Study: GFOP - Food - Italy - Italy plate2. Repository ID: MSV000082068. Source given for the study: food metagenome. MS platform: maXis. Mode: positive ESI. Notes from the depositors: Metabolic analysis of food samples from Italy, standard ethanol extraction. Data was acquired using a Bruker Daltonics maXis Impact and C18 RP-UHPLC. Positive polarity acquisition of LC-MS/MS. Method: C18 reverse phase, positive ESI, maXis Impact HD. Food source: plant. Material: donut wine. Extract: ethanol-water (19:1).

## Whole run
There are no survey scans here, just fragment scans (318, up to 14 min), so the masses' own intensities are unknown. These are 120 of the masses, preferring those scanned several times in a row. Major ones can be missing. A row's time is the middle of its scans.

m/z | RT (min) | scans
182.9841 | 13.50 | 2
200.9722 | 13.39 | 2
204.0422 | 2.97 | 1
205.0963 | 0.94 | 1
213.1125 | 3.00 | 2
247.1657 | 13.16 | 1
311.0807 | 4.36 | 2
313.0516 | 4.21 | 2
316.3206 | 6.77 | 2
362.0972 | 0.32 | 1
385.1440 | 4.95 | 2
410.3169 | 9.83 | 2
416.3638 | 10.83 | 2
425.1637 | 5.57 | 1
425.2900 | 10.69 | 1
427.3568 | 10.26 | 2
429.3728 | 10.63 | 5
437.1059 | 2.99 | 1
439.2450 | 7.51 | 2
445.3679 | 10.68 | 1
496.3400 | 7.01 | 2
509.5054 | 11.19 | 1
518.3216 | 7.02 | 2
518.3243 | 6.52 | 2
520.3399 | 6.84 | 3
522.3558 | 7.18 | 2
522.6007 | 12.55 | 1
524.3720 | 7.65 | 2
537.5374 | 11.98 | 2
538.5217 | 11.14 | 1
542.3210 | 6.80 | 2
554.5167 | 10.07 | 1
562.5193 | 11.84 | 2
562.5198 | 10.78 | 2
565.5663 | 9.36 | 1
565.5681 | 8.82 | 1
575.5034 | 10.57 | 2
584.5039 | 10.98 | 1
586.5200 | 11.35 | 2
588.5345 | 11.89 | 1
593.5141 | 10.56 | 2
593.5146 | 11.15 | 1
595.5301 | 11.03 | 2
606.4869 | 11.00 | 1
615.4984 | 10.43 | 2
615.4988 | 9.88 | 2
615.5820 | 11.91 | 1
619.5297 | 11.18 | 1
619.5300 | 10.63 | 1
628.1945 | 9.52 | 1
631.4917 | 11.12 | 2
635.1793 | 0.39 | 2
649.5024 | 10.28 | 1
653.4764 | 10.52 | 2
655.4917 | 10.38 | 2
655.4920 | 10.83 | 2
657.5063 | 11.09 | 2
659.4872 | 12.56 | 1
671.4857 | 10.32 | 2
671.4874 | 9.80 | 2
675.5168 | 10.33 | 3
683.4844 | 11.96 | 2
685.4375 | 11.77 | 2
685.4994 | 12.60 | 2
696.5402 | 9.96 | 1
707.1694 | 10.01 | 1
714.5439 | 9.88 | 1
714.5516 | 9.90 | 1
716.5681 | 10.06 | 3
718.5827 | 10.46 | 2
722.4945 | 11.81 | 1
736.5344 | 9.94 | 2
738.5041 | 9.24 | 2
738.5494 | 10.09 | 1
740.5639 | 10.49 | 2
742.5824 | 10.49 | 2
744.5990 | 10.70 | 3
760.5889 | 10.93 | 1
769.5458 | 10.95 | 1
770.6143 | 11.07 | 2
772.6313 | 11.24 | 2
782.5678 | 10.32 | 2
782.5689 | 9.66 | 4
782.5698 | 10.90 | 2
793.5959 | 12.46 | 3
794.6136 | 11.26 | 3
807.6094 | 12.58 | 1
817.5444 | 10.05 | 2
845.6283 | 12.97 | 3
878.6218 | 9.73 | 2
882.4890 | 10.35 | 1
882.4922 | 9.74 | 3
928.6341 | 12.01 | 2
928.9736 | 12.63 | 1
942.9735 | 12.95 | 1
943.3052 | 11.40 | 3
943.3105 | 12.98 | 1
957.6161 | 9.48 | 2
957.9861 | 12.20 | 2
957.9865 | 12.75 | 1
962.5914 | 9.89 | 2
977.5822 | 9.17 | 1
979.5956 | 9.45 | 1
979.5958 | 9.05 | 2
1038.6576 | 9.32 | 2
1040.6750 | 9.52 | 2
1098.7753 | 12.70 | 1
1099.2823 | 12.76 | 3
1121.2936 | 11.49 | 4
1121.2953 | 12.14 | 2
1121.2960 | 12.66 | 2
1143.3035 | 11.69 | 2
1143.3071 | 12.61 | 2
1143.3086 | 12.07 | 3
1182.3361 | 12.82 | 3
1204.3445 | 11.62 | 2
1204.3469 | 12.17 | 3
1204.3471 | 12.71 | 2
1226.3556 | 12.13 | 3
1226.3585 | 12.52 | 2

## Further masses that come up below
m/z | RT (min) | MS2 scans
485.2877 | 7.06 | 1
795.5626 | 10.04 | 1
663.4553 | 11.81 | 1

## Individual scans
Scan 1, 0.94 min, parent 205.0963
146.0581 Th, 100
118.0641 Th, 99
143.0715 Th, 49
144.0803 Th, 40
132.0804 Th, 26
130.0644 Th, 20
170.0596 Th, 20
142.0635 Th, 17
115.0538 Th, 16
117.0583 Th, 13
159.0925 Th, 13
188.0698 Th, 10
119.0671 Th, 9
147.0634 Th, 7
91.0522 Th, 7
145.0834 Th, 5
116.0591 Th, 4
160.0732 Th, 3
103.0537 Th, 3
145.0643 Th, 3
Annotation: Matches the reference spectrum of Tryptophan. Formula C11H12N2O2, ion [M+H]+, structure NC(Cc1c[nH]c2ccccc12)C(=O)O. Isomers are not excluded. Class: Organoheterocyclic compounds / Indoles and derivatives.
Fragment ions:
  m/z 115.0538 C9H7+ (C2H6N2O2 lost)
  m/z 118.0641 C8H8N+ (C3H5NO2 lost)
  m/z 130.0644 C9H8N+ indolylmethyl (quinolinium)
  m/z 132.0804 C9H10N+ (C2H3NO2 lost)
  m/z 142.0635 C10H8N+ (CH5NO2 lost)
  m/z 143.0715 C10H9N+•
  m/z 144.0803 C10H10N+ (CH3NO2 lost)
  m/z 170.0596 C11H8NO+ (H2O + NH3 lost)
  m/z 188.0698 C11H10NO2+ (NH3 lost)

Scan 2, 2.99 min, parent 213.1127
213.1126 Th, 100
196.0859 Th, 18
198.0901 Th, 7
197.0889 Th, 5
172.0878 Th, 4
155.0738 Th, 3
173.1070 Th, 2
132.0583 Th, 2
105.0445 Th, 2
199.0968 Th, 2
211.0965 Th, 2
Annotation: C12H13N4+; most likely C12H12N4 as [M+H]+. No structure assigned. A better scan would help confirm this. Confidence 0.91.
Fragment ions:
  m/z 105.0445 C6H5N2+ (C6H8N2 lost)
  m/z 173.1070 C11H13N2+ (CN2 lost)
  m/z 196.0859 C12H10N3+ (NH3 lost)
  m/z 199.0968 C11H11N4+ (CH2 lost)
  m/z 213.1126 C12H13N4+ precursor
Candidates for C12H12N4 [M+H]+, with the chance of each:
  Cc1cc2ncccc2c2nc(N)n(C)c12 (0.42)
  none of these (0.58)

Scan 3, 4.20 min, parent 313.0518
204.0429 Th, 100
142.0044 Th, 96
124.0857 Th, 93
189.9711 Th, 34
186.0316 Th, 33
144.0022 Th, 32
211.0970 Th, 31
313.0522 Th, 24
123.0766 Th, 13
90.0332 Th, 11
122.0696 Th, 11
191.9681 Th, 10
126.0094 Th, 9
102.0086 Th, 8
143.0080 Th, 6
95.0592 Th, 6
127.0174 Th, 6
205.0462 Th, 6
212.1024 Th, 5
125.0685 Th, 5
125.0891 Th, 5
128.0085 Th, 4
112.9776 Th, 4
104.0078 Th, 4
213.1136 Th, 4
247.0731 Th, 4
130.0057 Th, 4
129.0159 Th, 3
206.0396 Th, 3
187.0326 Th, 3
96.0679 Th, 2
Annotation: Tentatively Cc1cc(C)nc(NS(=O)(=O)c2ccc(N)c(Cl)c2)n1 (C12H13ClN4O2S, [M+H]+). Confidence 0.65. Likely class: Benzene and substituted derivatives.
Fragment ions:
  m/z 90.0332 C6H4N+
  m/z 95.0592 C5H7N2+
  m/z 112.9776 C5H2ClO+
  m/z 122.0696 C6H8N3+ (C6H6ClNO2S lost)
  m/z 124.0857 C6H10N3+ (C6H4ClNO2S lost)
  m/z 126.0094 C6H5ClN+ (C6H9N3O2S lost)
  m/z 142.0044 C6H5ClNO+ (C6H9N3OS lost)
  m/z 189.9711 C6H5ClNO2S+ (C6H9N3 lost)
  m/z 204.0429 C11H9ClN2+•
  m/z 211.0970 C12H11N4+
  m/z 313.0522 C12H14ClN4O2S+ precursor
Candidates for C12H13ClN4O2S [M+H]+, with the chance of each:
  Cc1cc(C)nc(NS(=O)(=O)c2ccc(N)c(Cl)c2)n1 (0.65)
  Cc1cc(C)nc(NS(=O)(=O)c2ccc(N)cc2Cl)n1 (0.05)
  none of these (0.30)

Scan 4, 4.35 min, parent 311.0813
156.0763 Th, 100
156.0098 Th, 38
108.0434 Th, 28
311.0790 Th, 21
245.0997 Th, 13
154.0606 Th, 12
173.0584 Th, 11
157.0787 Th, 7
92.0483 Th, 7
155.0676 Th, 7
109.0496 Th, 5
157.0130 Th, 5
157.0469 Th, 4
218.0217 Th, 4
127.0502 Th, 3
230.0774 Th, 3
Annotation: Likely Sulfadimethoxine, COc1cc(NS(=O)(=O)c2ccc(N)cc2)nc(OC)n1 (C12H14N4O4S, [M+H]+). Confidence 0.79. Likely class: Benzene and substituted derivatives.
Fragment ions:
  m/z 92.0483 C6H6N+
  m/z 108.0434 C6H6NO+
  m/z 154.0606 C6H8N3O2+ (C6H7NO2S lost)
  m/z 156.0098 C6H6NO2S+ (C6H9N3O2 lost)
  m/z 156.0763 C6H10N3O2+ (C6H5NO2S lost)
  m/z 311.0790 C12H15N4O4S+ precursor
Candidates for C12H14N4O4S [M+H]+, with the chance of each:
  Sulfadimethoxine, COc1cc(NS(=O)(=O)c2ccc(N)cc2)nc(OC)n1 (0.79)
  sulphamoprine, COc1cc(OC)nc(NS(=O)(=O)c2ccc(N)cc2)n1 (0.09)
  Sulfadoxine, COc1ncnc(NS(=O)(=O)c2ccc(N)cc2)c1OC (0.05)
  none of these (0.07)

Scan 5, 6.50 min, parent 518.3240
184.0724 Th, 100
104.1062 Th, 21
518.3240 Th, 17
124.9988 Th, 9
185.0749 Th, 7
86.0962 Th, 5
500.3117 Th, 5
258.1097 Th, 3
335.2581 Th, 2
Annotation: Lipid: LPC 18:3 (C26H48NO7P, [M+H]+).
Fragment ions:
  m/z 86.0962 C5H12N+
  m/z 104.1062 C5H14NO+
  m/z 124.9988 C2H6O4P+
  m/z 184.0724 C5H15NO4P+
  m/z 500.3117 C26H47NO6P+ (H2O lost)
  m/z 518.3240 C26H49NO7P+ precursor

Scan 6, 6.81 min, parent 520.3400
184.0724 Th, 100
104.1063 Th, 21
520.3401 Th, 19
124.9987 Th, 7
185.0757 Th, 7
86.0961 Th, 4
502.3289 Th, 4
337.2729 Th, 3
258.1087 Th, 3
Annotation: [M+H]+ of LPC 18:2, C26H50NO7P (rule-based lipid annotation). Double-bond position and branching are not determined.
Fragment ions:
  m/z 86.0961 C5H12N+
  m/z 104.1063 C5H14NO+
  m/z 124.9987 C2H6O4P+
  m/z 184.0724 C5H15NO4P+
  m/z 520.3401 C26H51NO7P+ precursor

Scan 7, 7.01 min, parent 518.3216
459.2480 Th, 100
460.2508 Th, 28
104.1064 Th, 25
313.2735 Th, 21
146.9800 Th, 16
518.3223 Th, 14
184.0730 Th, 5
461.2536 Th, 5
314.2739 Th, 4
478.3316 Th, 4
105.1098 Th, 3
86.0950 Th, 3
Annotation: Lipid LPC 16:0 (C24H50NO7P, [M+Na]+); chains and positions are not fixed. Confidence 0.96.
Fragment ions:
  m/z 104.1064 C5H14NO+
  m/z 146.9800 C2H5NaO4P+
  m/z 313.2735 C19H37O3+
  m/z 459.2480 C21H41NaO7P+ (C3H9N lost)
  m/z 518.3223 C24H50NNaO7P+ precursor

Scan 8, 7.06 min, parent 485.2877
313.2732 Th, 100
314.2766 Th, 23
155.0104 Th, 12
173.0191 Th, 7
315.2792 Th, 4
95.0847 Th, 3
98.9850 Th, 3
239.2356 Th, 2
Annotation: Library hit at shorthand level: LPG 16:0 | C22H45O9P | [M+H]+. The spectrum gives chain length, not branching or attachment site. (lysophosphatidylglycerol).
Fragment ions:
  m/z 155.0104 C3H8O5P+
  m/z 173.0191 C3H10O6P+
  m/z 239.2356 C16H31O+
  m/z 313.2732 C19H37O3+ (C3H9O6P lost)

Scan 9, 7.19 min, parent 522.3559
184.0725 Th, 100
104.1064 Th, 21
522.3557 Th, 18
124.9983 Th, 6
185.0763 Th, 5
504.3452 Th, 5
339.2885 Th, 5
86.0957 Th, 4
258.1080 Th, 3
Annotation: lysophosphatidylcholine; LPC 18:1; C26H52NO7P; [M+H]+. The chain is known only by its carbons and double bonds.
Fragment ions:
  m/z 86.0957 C5H12N+
  m/z 104.1064 C5H14NO+
  m/z 124.9983 C2H6O4P+
  m/z 184.0725 C5H15NO4P+
  m/z 339.2885 C21H39O3+ (C5H14NO4P lost)
  m/z 522.3557 C26H53NO7P+ precursor

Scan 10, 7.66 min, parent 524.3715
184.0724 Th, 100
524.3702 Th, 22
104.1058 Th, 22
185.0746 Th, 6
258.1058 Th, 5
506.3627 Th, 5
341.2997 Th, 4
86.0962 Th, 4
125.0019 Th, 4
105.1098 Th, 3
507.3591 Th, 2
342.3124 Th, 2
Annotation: [M+H]+ of LPC 18:0, C26H54NO7P (rule-based lipid annotation). Branching and the place of the chain on the backbone are not determined.
Fragment ions:
  m/z 86.0962 C5H12N+
  m/z 104.1058 C5H14NO+
  m/z 184.0724 C5H15NO4P+
  m/z 524.3702 C26H55NO7P+ precursor

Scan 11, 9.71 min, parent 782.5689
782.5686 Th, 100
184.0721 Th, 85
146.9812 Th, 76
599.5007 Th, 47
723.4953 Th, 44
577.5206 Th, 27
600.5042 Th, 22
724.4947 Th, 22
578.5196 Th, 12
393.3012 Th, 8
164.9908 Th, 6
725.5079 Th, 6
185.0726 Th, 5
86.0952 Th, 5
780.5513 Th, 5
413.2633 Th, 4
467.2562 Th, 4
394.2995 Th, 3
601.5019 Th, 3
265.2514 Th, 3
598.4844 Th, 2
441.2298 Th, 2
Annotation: [M+Na]+ of C42H82NO8P. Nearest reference: PC 34:1; the fit is partial. Belongs to phosphatidylcholine.
Fragment ions:
  m/z 86.0952 C5H12N+
  m/z 146.9812 C2H5NaO4P+
  m/z 577.5206 C40H67NO+•
  m/z 782.5686 C42H82NNaO8P+ precursor

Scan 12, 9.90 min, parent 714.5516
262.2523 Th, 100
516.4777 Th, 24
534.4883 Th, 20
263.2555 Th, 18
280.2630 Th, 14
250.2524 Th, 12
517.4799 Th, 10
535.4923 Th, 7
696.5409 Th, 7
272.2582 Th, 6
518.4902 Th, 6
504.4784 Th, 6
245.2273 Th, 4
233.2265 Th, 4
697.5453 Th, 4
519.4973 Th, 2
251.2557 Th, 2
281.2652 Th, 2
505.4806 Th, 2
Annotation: Tentatively the lipid HexCer 34:2;O3 (C40H75NO9, [M+H]+). Confidence 0.53.
Fragment ions:
  m/z 250.2524 C17H32N+
  m/z 262.2523 C18H32N+
  m/z 272.2582 C16H34NO2+
  m/z 280.2630 C18H34NO+
  m/z 518.4902 C34H64NO2+ (C6H12O7 lost)

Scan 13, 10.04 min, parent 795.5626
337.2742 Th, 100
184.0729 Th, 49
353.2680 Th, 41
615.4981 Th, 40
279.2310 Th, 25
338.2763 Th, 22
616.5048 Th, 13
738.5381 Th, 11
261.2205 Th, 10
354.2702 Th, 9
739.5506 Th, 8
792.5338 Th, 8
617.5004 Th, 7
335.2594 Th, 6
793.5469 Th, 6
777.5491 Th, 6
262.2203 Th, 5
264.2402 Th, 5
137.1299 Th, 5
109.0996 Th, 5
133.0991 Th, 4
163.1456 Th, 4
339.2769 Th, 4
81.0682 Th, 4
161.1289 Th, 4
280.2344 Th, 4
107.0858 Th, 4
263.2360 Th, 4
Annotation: Tentatively the lipid PC 36:6 (C44H76NO8P, [M+NH4]+). Another ion of the same compound would help confirm this. Confidence 0.64.
Fragment ions:
  m/z 109.0996 C8H13+
  m/z 184.0729 C5H15NO4P+
  m/z 261.2205 C18H29O+
  m/z 279.2310 C18H31O2+
  m/z 738.5381 C42H77NO7P+ (C2H3NO lost)
  m/z 777.5491 C44H78N2O7P+ (H2O lost)

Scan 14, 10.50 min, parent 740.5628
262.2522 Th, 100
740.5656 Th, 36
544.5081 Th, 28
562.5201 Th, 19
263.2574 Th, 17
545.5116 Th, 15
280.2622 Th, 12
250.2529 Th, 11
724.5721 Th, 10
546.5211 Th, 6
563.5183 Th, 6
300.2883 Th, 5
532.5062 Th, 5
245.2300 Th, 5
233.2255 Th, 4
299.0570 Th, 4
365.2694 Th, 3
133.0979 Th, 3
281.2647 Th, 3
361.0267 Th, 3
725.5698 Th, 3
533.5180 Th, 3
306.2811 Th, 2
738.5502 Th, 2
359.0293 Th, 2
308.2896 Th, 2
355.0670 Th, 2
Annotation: Tentatively the lipid HexCer 34:0;O3 (C40H79NO9, [M+Na]+). Another ion of the same compound would help confirm this. Confidence 0.65.
Fragment ions:
  m/z 233.2255 C17H29+
  m/z 262.2522 C18H32N+
  m/z 280.2622 C18H34NO+
  m/z 300.2883 C18H38NO2+
  m/z 545.5116 C33H69O5+ (C7H10NNaO4 lost)
  m/z 740.5656 C40H79NNaO9+ precursor

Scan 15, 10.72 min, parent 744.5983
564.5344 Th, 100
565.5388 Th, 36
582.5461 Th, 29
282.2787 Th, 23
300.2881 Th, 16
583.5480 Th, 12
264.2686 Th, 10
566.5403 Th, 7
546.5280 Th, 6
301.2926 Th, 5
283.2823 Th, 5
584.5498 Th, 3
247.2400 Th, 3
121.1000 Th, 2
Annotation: Lipid HexCer 36:1;O3 (C42H81NO9, [M+H]+); chains and positions are not fixed. Confidence 0.98.
Fragment ions:
  m/z 282.2787 C18H36NO+
  m/z 300.2881 C18H38NO2+
  m/z 564.5344 C36H70NO3+ (C6H12O6 lost)

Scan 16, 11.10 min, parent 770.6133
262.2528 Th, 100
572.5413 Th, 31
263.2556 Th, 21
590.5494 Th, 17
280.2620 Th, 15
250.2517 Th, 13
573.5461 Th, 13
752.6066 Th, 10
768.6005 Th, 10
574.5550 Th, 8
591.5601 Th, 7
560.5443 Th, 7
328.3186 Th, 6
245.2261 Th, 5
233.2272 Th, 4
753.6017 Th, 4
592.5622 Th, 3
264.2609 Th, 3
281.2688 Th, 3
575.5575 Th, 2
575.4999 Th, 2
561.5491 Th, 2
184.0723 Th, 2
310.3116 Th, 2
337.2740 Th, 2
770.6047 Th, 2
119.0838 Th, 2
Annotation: Lipid HexCer 38:2;O3 (C44H83NO9, [M+H]+); chains and positions are not fixed. Confidence 0.99.
Fragment ions:
  m/z 245.2261 C18H29+
  m/z 250.2517 C17H32N+
  m/z 262.2528 C18H32N+
  m/z 280.2620 C18H34NO+
  m/z 328.3186 C20H42NO2+
  m/z 574.5550 C38H72NO2+ (C6H12O7 lost)
  m/z 590.5494 C38H72NO3+ (C6H12O6 lost)

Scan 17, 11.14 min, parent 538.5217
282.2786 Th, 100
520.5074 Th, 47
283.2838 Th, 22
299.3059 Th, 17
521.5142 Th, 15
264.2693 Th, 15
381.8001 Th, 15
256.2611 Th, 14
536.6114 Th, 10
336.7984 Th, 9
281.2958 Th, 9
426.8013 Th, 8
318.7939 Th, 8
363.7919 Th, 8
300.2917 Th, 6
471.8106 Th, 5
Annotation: Tentatively the lipid Cer 34:1;O2 (C34H67NO3, [M+H]+). Confidence 0.62.
Fragment ions:
  m/z 256.2611 C16H34NO+
  m/z 282.2786 C18H36NO+
  m/z 520.5074 C34H66NO2+ (H2O lost)

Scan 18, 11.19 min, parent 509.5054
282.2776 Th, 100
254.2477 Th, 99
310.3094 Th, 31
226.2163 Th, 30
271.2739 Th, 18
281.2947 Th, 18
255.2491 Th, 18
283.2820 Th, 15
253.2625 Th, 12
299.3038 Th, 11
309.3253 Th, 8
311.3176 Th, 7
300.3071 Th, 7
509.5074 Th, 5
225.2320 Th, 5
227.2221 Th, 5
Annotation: [M+H]+ of C32H64N2O2; a weak lead is N-[2-(tetradecanoylamino)ethyl]hexadecanamide, CCCCCCCCCCCCCCCC(=O)NCCNC(=O)CCCCCCCCCCCCC or something close to it. Confidence 0.50. Likely class: Fatty Acyls.
Fragment ions:
  m/z 225.2320 C14H29N2+
  m/z 226.2163 C14H28NO+
  m/z 253.2625 C16H33N2+
  m/z 254.2477 C16H32NO+
  m/z 271.2739 C16H35N2O+
  m/z 281.2947 C18H37N2+
  m/z 282.2776 C18H36NO+
  m/z 299.3038 C18H39N2O+
  m/z 309.3253 C20H41N2+
  m/z 310.3094 C20H40NO+ (C12H25NO lost)
  m/z 509.5074 C32H65N2O2+ precursor

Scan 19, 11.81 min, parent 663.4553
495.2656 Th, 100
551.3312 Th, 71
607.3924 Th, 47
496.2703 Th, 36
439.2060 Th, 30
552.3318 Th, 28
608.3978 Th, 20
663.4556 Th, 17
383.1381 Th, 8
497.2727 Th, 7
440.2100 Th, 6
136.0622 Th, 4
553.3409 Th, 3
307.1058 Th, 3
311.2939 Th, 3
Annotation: [M+H]+ of Tris(2,4-di-tert-butylphenyl)phosphate (C42H63O4P); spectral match. CC(C)(C)c1ccc(OP(=O)(Oc2ccc(C(C)(C)C)cc2C(C)(C)C)Oc2ccc(C(C)(C)C)cc2C(C)(C)C)c(C(C)(C)C)c1. (Organic phosphoric acids and derivatives).
Fragment ions:
  m/z 383.1381 C22H24O4P+
  m/z 495.2656 C30H40O4P+ (C12H24 lost)
  m/z 553.3409 C34H50O4P+ (C8H14 lost)
  m/z 663.4556 C42H64O4P+ precursor

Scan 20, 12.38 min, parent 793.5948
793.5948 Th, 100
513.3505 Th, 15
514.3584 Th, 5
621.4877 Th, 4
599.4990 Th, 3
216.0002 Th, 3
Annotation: C48H82NaO7+; most likely C48H82O7 as [M+Na]+. No structure assigned. A better scan would help confirm this. Confidence 0.74.
Fragment ions:
  m/z 513.3505 C30H50NaO5+
  m/z 514.3584 C30H51NaO5+•
  m/z 793.5948 C48H82NaO7+ precursor

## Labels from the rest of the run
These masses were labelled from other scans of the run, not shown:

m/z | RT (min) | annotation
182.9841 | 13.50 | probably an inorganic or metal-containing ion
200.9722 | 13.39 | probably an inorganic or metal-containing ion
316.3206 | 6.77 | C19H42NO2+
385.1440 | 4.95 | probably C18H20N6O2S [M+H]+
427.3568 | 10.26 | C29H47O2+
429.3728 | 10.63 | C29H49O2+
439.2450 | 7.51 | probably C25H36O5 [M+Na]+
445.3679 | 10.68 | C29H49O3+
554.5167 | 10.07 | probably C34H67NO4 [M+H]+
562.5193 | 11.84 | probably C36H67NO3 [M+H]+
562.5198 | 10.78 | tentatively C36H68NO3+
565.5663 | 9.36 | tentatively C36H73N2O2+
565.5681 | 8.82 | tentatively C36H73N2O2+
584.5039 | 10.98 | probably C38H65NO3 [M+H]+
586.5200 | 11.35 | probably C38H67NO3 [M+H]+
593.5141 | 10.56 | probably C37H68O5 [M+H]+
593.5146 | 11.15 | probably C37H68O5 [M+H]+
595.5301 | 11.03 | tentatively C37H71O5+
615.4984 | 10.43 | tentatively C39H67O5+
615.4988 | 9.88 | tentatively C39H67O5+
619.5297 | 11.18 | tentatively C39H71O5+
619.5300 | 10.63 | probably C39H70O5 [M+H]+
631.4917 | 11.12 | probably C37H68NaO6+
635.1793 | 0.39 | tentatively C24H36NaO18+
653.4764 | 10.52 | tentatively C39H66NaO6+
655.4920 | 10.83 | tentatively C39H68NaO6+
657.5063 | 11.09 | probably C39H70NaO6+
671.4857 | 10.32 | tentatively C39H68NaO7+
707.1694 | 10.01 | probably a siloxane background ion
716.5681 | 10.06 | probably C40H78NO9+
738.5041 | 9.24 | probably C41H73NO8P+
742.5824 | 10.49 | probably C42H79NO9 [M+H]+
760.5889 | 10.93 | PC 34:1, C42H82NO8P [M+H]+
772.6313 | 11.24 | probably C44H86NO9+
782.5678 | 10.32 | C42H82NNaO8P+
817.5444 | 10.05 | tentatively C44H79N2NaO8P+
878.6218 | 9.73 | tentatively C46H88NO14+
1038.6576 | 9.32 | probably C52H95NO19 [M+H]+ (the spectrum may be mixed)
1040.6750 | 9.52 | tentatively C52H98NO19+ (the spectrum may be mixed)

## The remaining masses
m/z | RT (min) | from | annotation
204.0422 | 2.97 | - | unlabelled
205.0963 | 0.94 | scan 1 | putatively Tryptophan, C11H12N2O2 [M+H]+
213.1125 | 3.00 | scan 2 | probably C12H12N4 [M+H]+
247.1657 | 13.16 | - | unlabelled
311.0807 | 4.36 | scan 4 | likely Sulfadimethoxine, C12H14N4O4S [M+H]+, often an added standard
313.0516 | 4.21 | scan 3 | tentatively Cc1cc(C)nc(NS(=O)(=O)c2ccc(N)c(Cl)c2)n1, C12H13ClN4O2S [M+H]+, often an added standard
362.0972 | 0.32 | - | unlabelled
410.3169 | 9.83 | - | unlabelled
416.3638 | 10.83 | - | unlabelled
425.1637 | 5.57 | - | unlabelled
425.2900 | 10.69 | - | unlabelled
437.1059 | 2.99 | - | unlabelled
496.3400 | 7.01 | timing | probably [M+H]+ of the molecule that gives 518.3216 (LPC 16:0)
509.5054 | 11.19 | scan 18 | tentatively N-[2-(tetradecanoylamino)ethyl]hexadecanamide or an isomer, C32H64N2O2 [M+H]+, usually a lab contaminant
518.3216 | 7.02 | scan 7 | LPC 16:0, C24H50NO7P [M+Na]+
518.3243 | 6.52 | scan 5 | LPC 18:3, C26H48NO7P [M+H]+
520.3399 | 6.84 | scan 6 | LPC 18:2, C26H50NO7P [M+H]+
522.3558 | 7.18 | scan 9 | LPC 18:1, C26H52NO7P [M+H]+
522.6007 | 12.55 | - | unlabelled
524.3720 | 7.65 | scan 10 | LPC 18:0, C26H54NO7P [M+H]+
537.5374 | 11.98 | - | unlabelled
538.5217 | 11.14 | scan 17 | tentatively Cer 34:1;O2, C34H67NO3 [M+H]+
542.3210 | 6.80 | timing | probably [M+Na]+ of the molecule that gives 520.3399 (LPC 18:2)
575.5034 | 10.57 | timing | probably [M+H-H2O]+ of the molecule that gives 593.5141 (C37H68O5)
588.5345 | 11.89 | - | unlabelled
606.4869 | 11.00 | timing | probably [M+Na]+ of the molecule that gives 584.5039 (C38H65NO3)
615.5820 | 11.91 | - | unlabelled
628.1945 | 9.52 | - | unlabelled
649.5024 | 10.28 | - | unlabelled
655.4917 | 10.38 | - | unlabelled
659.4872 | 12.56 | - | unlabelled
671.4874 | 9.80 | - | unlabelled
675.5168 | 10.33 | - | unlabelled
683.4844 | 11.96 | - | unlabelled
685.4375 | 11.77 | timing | probably [M+Na]+ of the molecule that gives 663.4553 (putatively Tris(2,4-di-tert-butylphenyl)phosphate), usually a lab contaminant
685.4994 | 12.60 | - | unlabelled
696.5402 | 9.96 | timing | probably [M+H-H2O]+ of the molecule that gives 714.5516 (tentatively HexCer 34:2;O3)
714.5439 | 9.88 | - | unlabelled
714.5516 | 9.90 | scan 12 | tentatively HexCer 34:2;O3, C40H75NO9 [M+H]+
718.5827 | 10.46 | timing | probably [M+H]+ of the molecule that gives 740.5639 (tentatively HexCer 34:0;O3)
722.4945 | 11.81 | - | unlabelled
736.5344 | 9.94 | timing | probably [M+Na]+ of the molecule that gives 714.5516 (tentatively HexCer 34:2;O3)
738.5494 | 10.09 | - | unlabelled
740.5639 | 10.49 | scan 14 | tentatively HexCer 34:0;O3, C40H79NO9 [M+Na]+
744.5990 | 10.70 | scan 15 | HexCer 36:1;O3, C42H81NO9 [M+H]+
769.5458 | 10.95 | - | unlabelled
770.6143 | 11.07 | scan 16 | HexCer 38:2;O3, C44H83NO9 [M+H]+
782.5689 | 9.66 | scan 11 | tentatively PC 34:1 or an isomer, C42H82NO8P [M+Na]+
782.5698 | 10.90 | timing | probably [M+Na]+ of the molecule that gives 760.5889 (PC 34:1)
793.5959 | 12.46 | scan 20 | probably C48H82O7 [M+Na]+
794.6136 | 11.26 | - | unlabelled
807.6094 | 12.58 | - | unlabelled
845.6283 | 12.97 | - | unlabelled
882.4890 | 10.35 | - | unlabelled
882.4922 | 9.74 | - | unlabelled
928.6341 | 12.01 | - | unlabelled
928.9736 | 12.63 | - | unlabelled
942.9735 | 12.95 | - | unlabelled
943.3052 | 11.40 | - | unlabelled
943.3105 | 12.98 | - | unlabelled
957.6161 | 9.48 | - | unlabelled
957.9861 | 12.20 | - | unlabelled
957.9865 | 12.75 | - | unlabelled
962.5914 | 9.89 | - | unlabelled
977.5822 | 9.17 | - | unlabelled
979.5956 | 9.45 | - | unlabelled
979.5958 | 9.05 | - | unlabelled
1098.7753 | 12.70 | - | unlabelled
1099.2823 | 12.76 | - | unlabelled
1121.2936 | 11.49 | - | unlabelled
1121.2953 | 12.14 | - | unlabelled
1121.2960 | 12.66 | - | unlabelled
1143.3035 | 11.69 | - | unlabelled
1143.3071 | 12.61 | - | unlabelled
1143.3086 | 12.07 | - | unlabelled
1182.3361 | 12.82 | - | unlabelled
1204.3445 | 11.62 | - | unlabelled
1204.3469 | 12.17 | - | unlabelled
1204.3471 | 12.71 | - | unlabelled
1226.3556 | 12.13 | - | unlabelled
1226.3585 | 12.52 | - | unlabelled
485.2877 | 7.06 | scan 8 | putatively LPG 16:0, C22H45O9P [M+H]+
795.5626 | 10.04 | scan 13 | tentatively PC 36:6, C44H76NO8P [M+NH4]+
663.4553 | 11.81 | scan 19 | putatively Tris(2,4-di-tert-butylphenyl)phosphate, C42H63O4P [M+H]+, usually a lab contaminant

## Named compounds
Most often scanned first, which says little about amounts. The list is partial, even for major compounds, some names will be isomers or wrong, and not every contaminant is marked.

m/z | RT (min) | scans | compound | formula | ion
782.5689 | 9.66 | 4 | tentatively PC 34:1 or an isomer | C42H82NO8P | [M+Na]+
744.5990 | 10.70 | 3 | HexCer 36:1;O3 | C42H81NO9 | [M+H]+
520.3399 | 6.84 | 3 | LPC 18:2 | C26H50NO7P | [M+H]+
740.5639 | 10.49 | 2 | tentatively HexCer 34:0;O3 | C40H79NO9 | [M+Na]+
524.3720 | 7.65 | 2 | LPC 18:0 | C26H54NO7P | [M+H]+
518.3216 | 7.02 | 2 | LPC 16:0 | C24H50NO7P | [M+Na]+
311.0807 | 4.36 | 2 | likely Sulfadimethoxine, often an added standard | C12H14N4O4S | [M+H]+
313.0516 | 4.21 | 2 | tentatively Cc1cc(C)nc(NS(=O)(=O)c2ccc(N)c(Cl)c2)n1, often an added standard | C12H13ClN4O2S | [M+H]+
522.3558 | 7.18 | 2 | LPC 18:1 | C26H52NO7P | [M+H]+
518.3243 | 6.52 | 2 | LPC 18:3 | C26H48NO7P | [M+H]+
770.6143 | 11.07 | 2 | HexCer 38:2;O3 | C44H83NO9 | [M+H]+
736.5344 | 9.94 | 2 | tentatively HexCer 34:2;O3 | C40H75NO9 | probably [M+Na]+
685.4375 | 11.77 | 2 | putatively Tris(2,4-di-tert-butylphenyl)phosphate, usually a lab contaminant | C42H63O4P | probably [M+Na]+
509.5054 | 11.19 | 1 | tentatively N-[2-(tetradecanoylamino)ethyl]hexadecanamide or an isomer, usually a lab contaminant | C32H64N2O2 | [M+H]+
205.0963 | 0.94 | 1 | putatively Tryptophan | C11H12N2O2 | [M+H]+
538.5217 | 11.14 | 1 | tentatively Cer 34:1;O2 | C34H67NO3 | [M+H]+
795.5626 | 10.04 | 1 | tentatively PC 36:6 | C44H76NO8P | [M+NH4]+
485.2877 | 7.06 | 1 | putatively LPG 16:0 | C22H45O9P | [M+H]+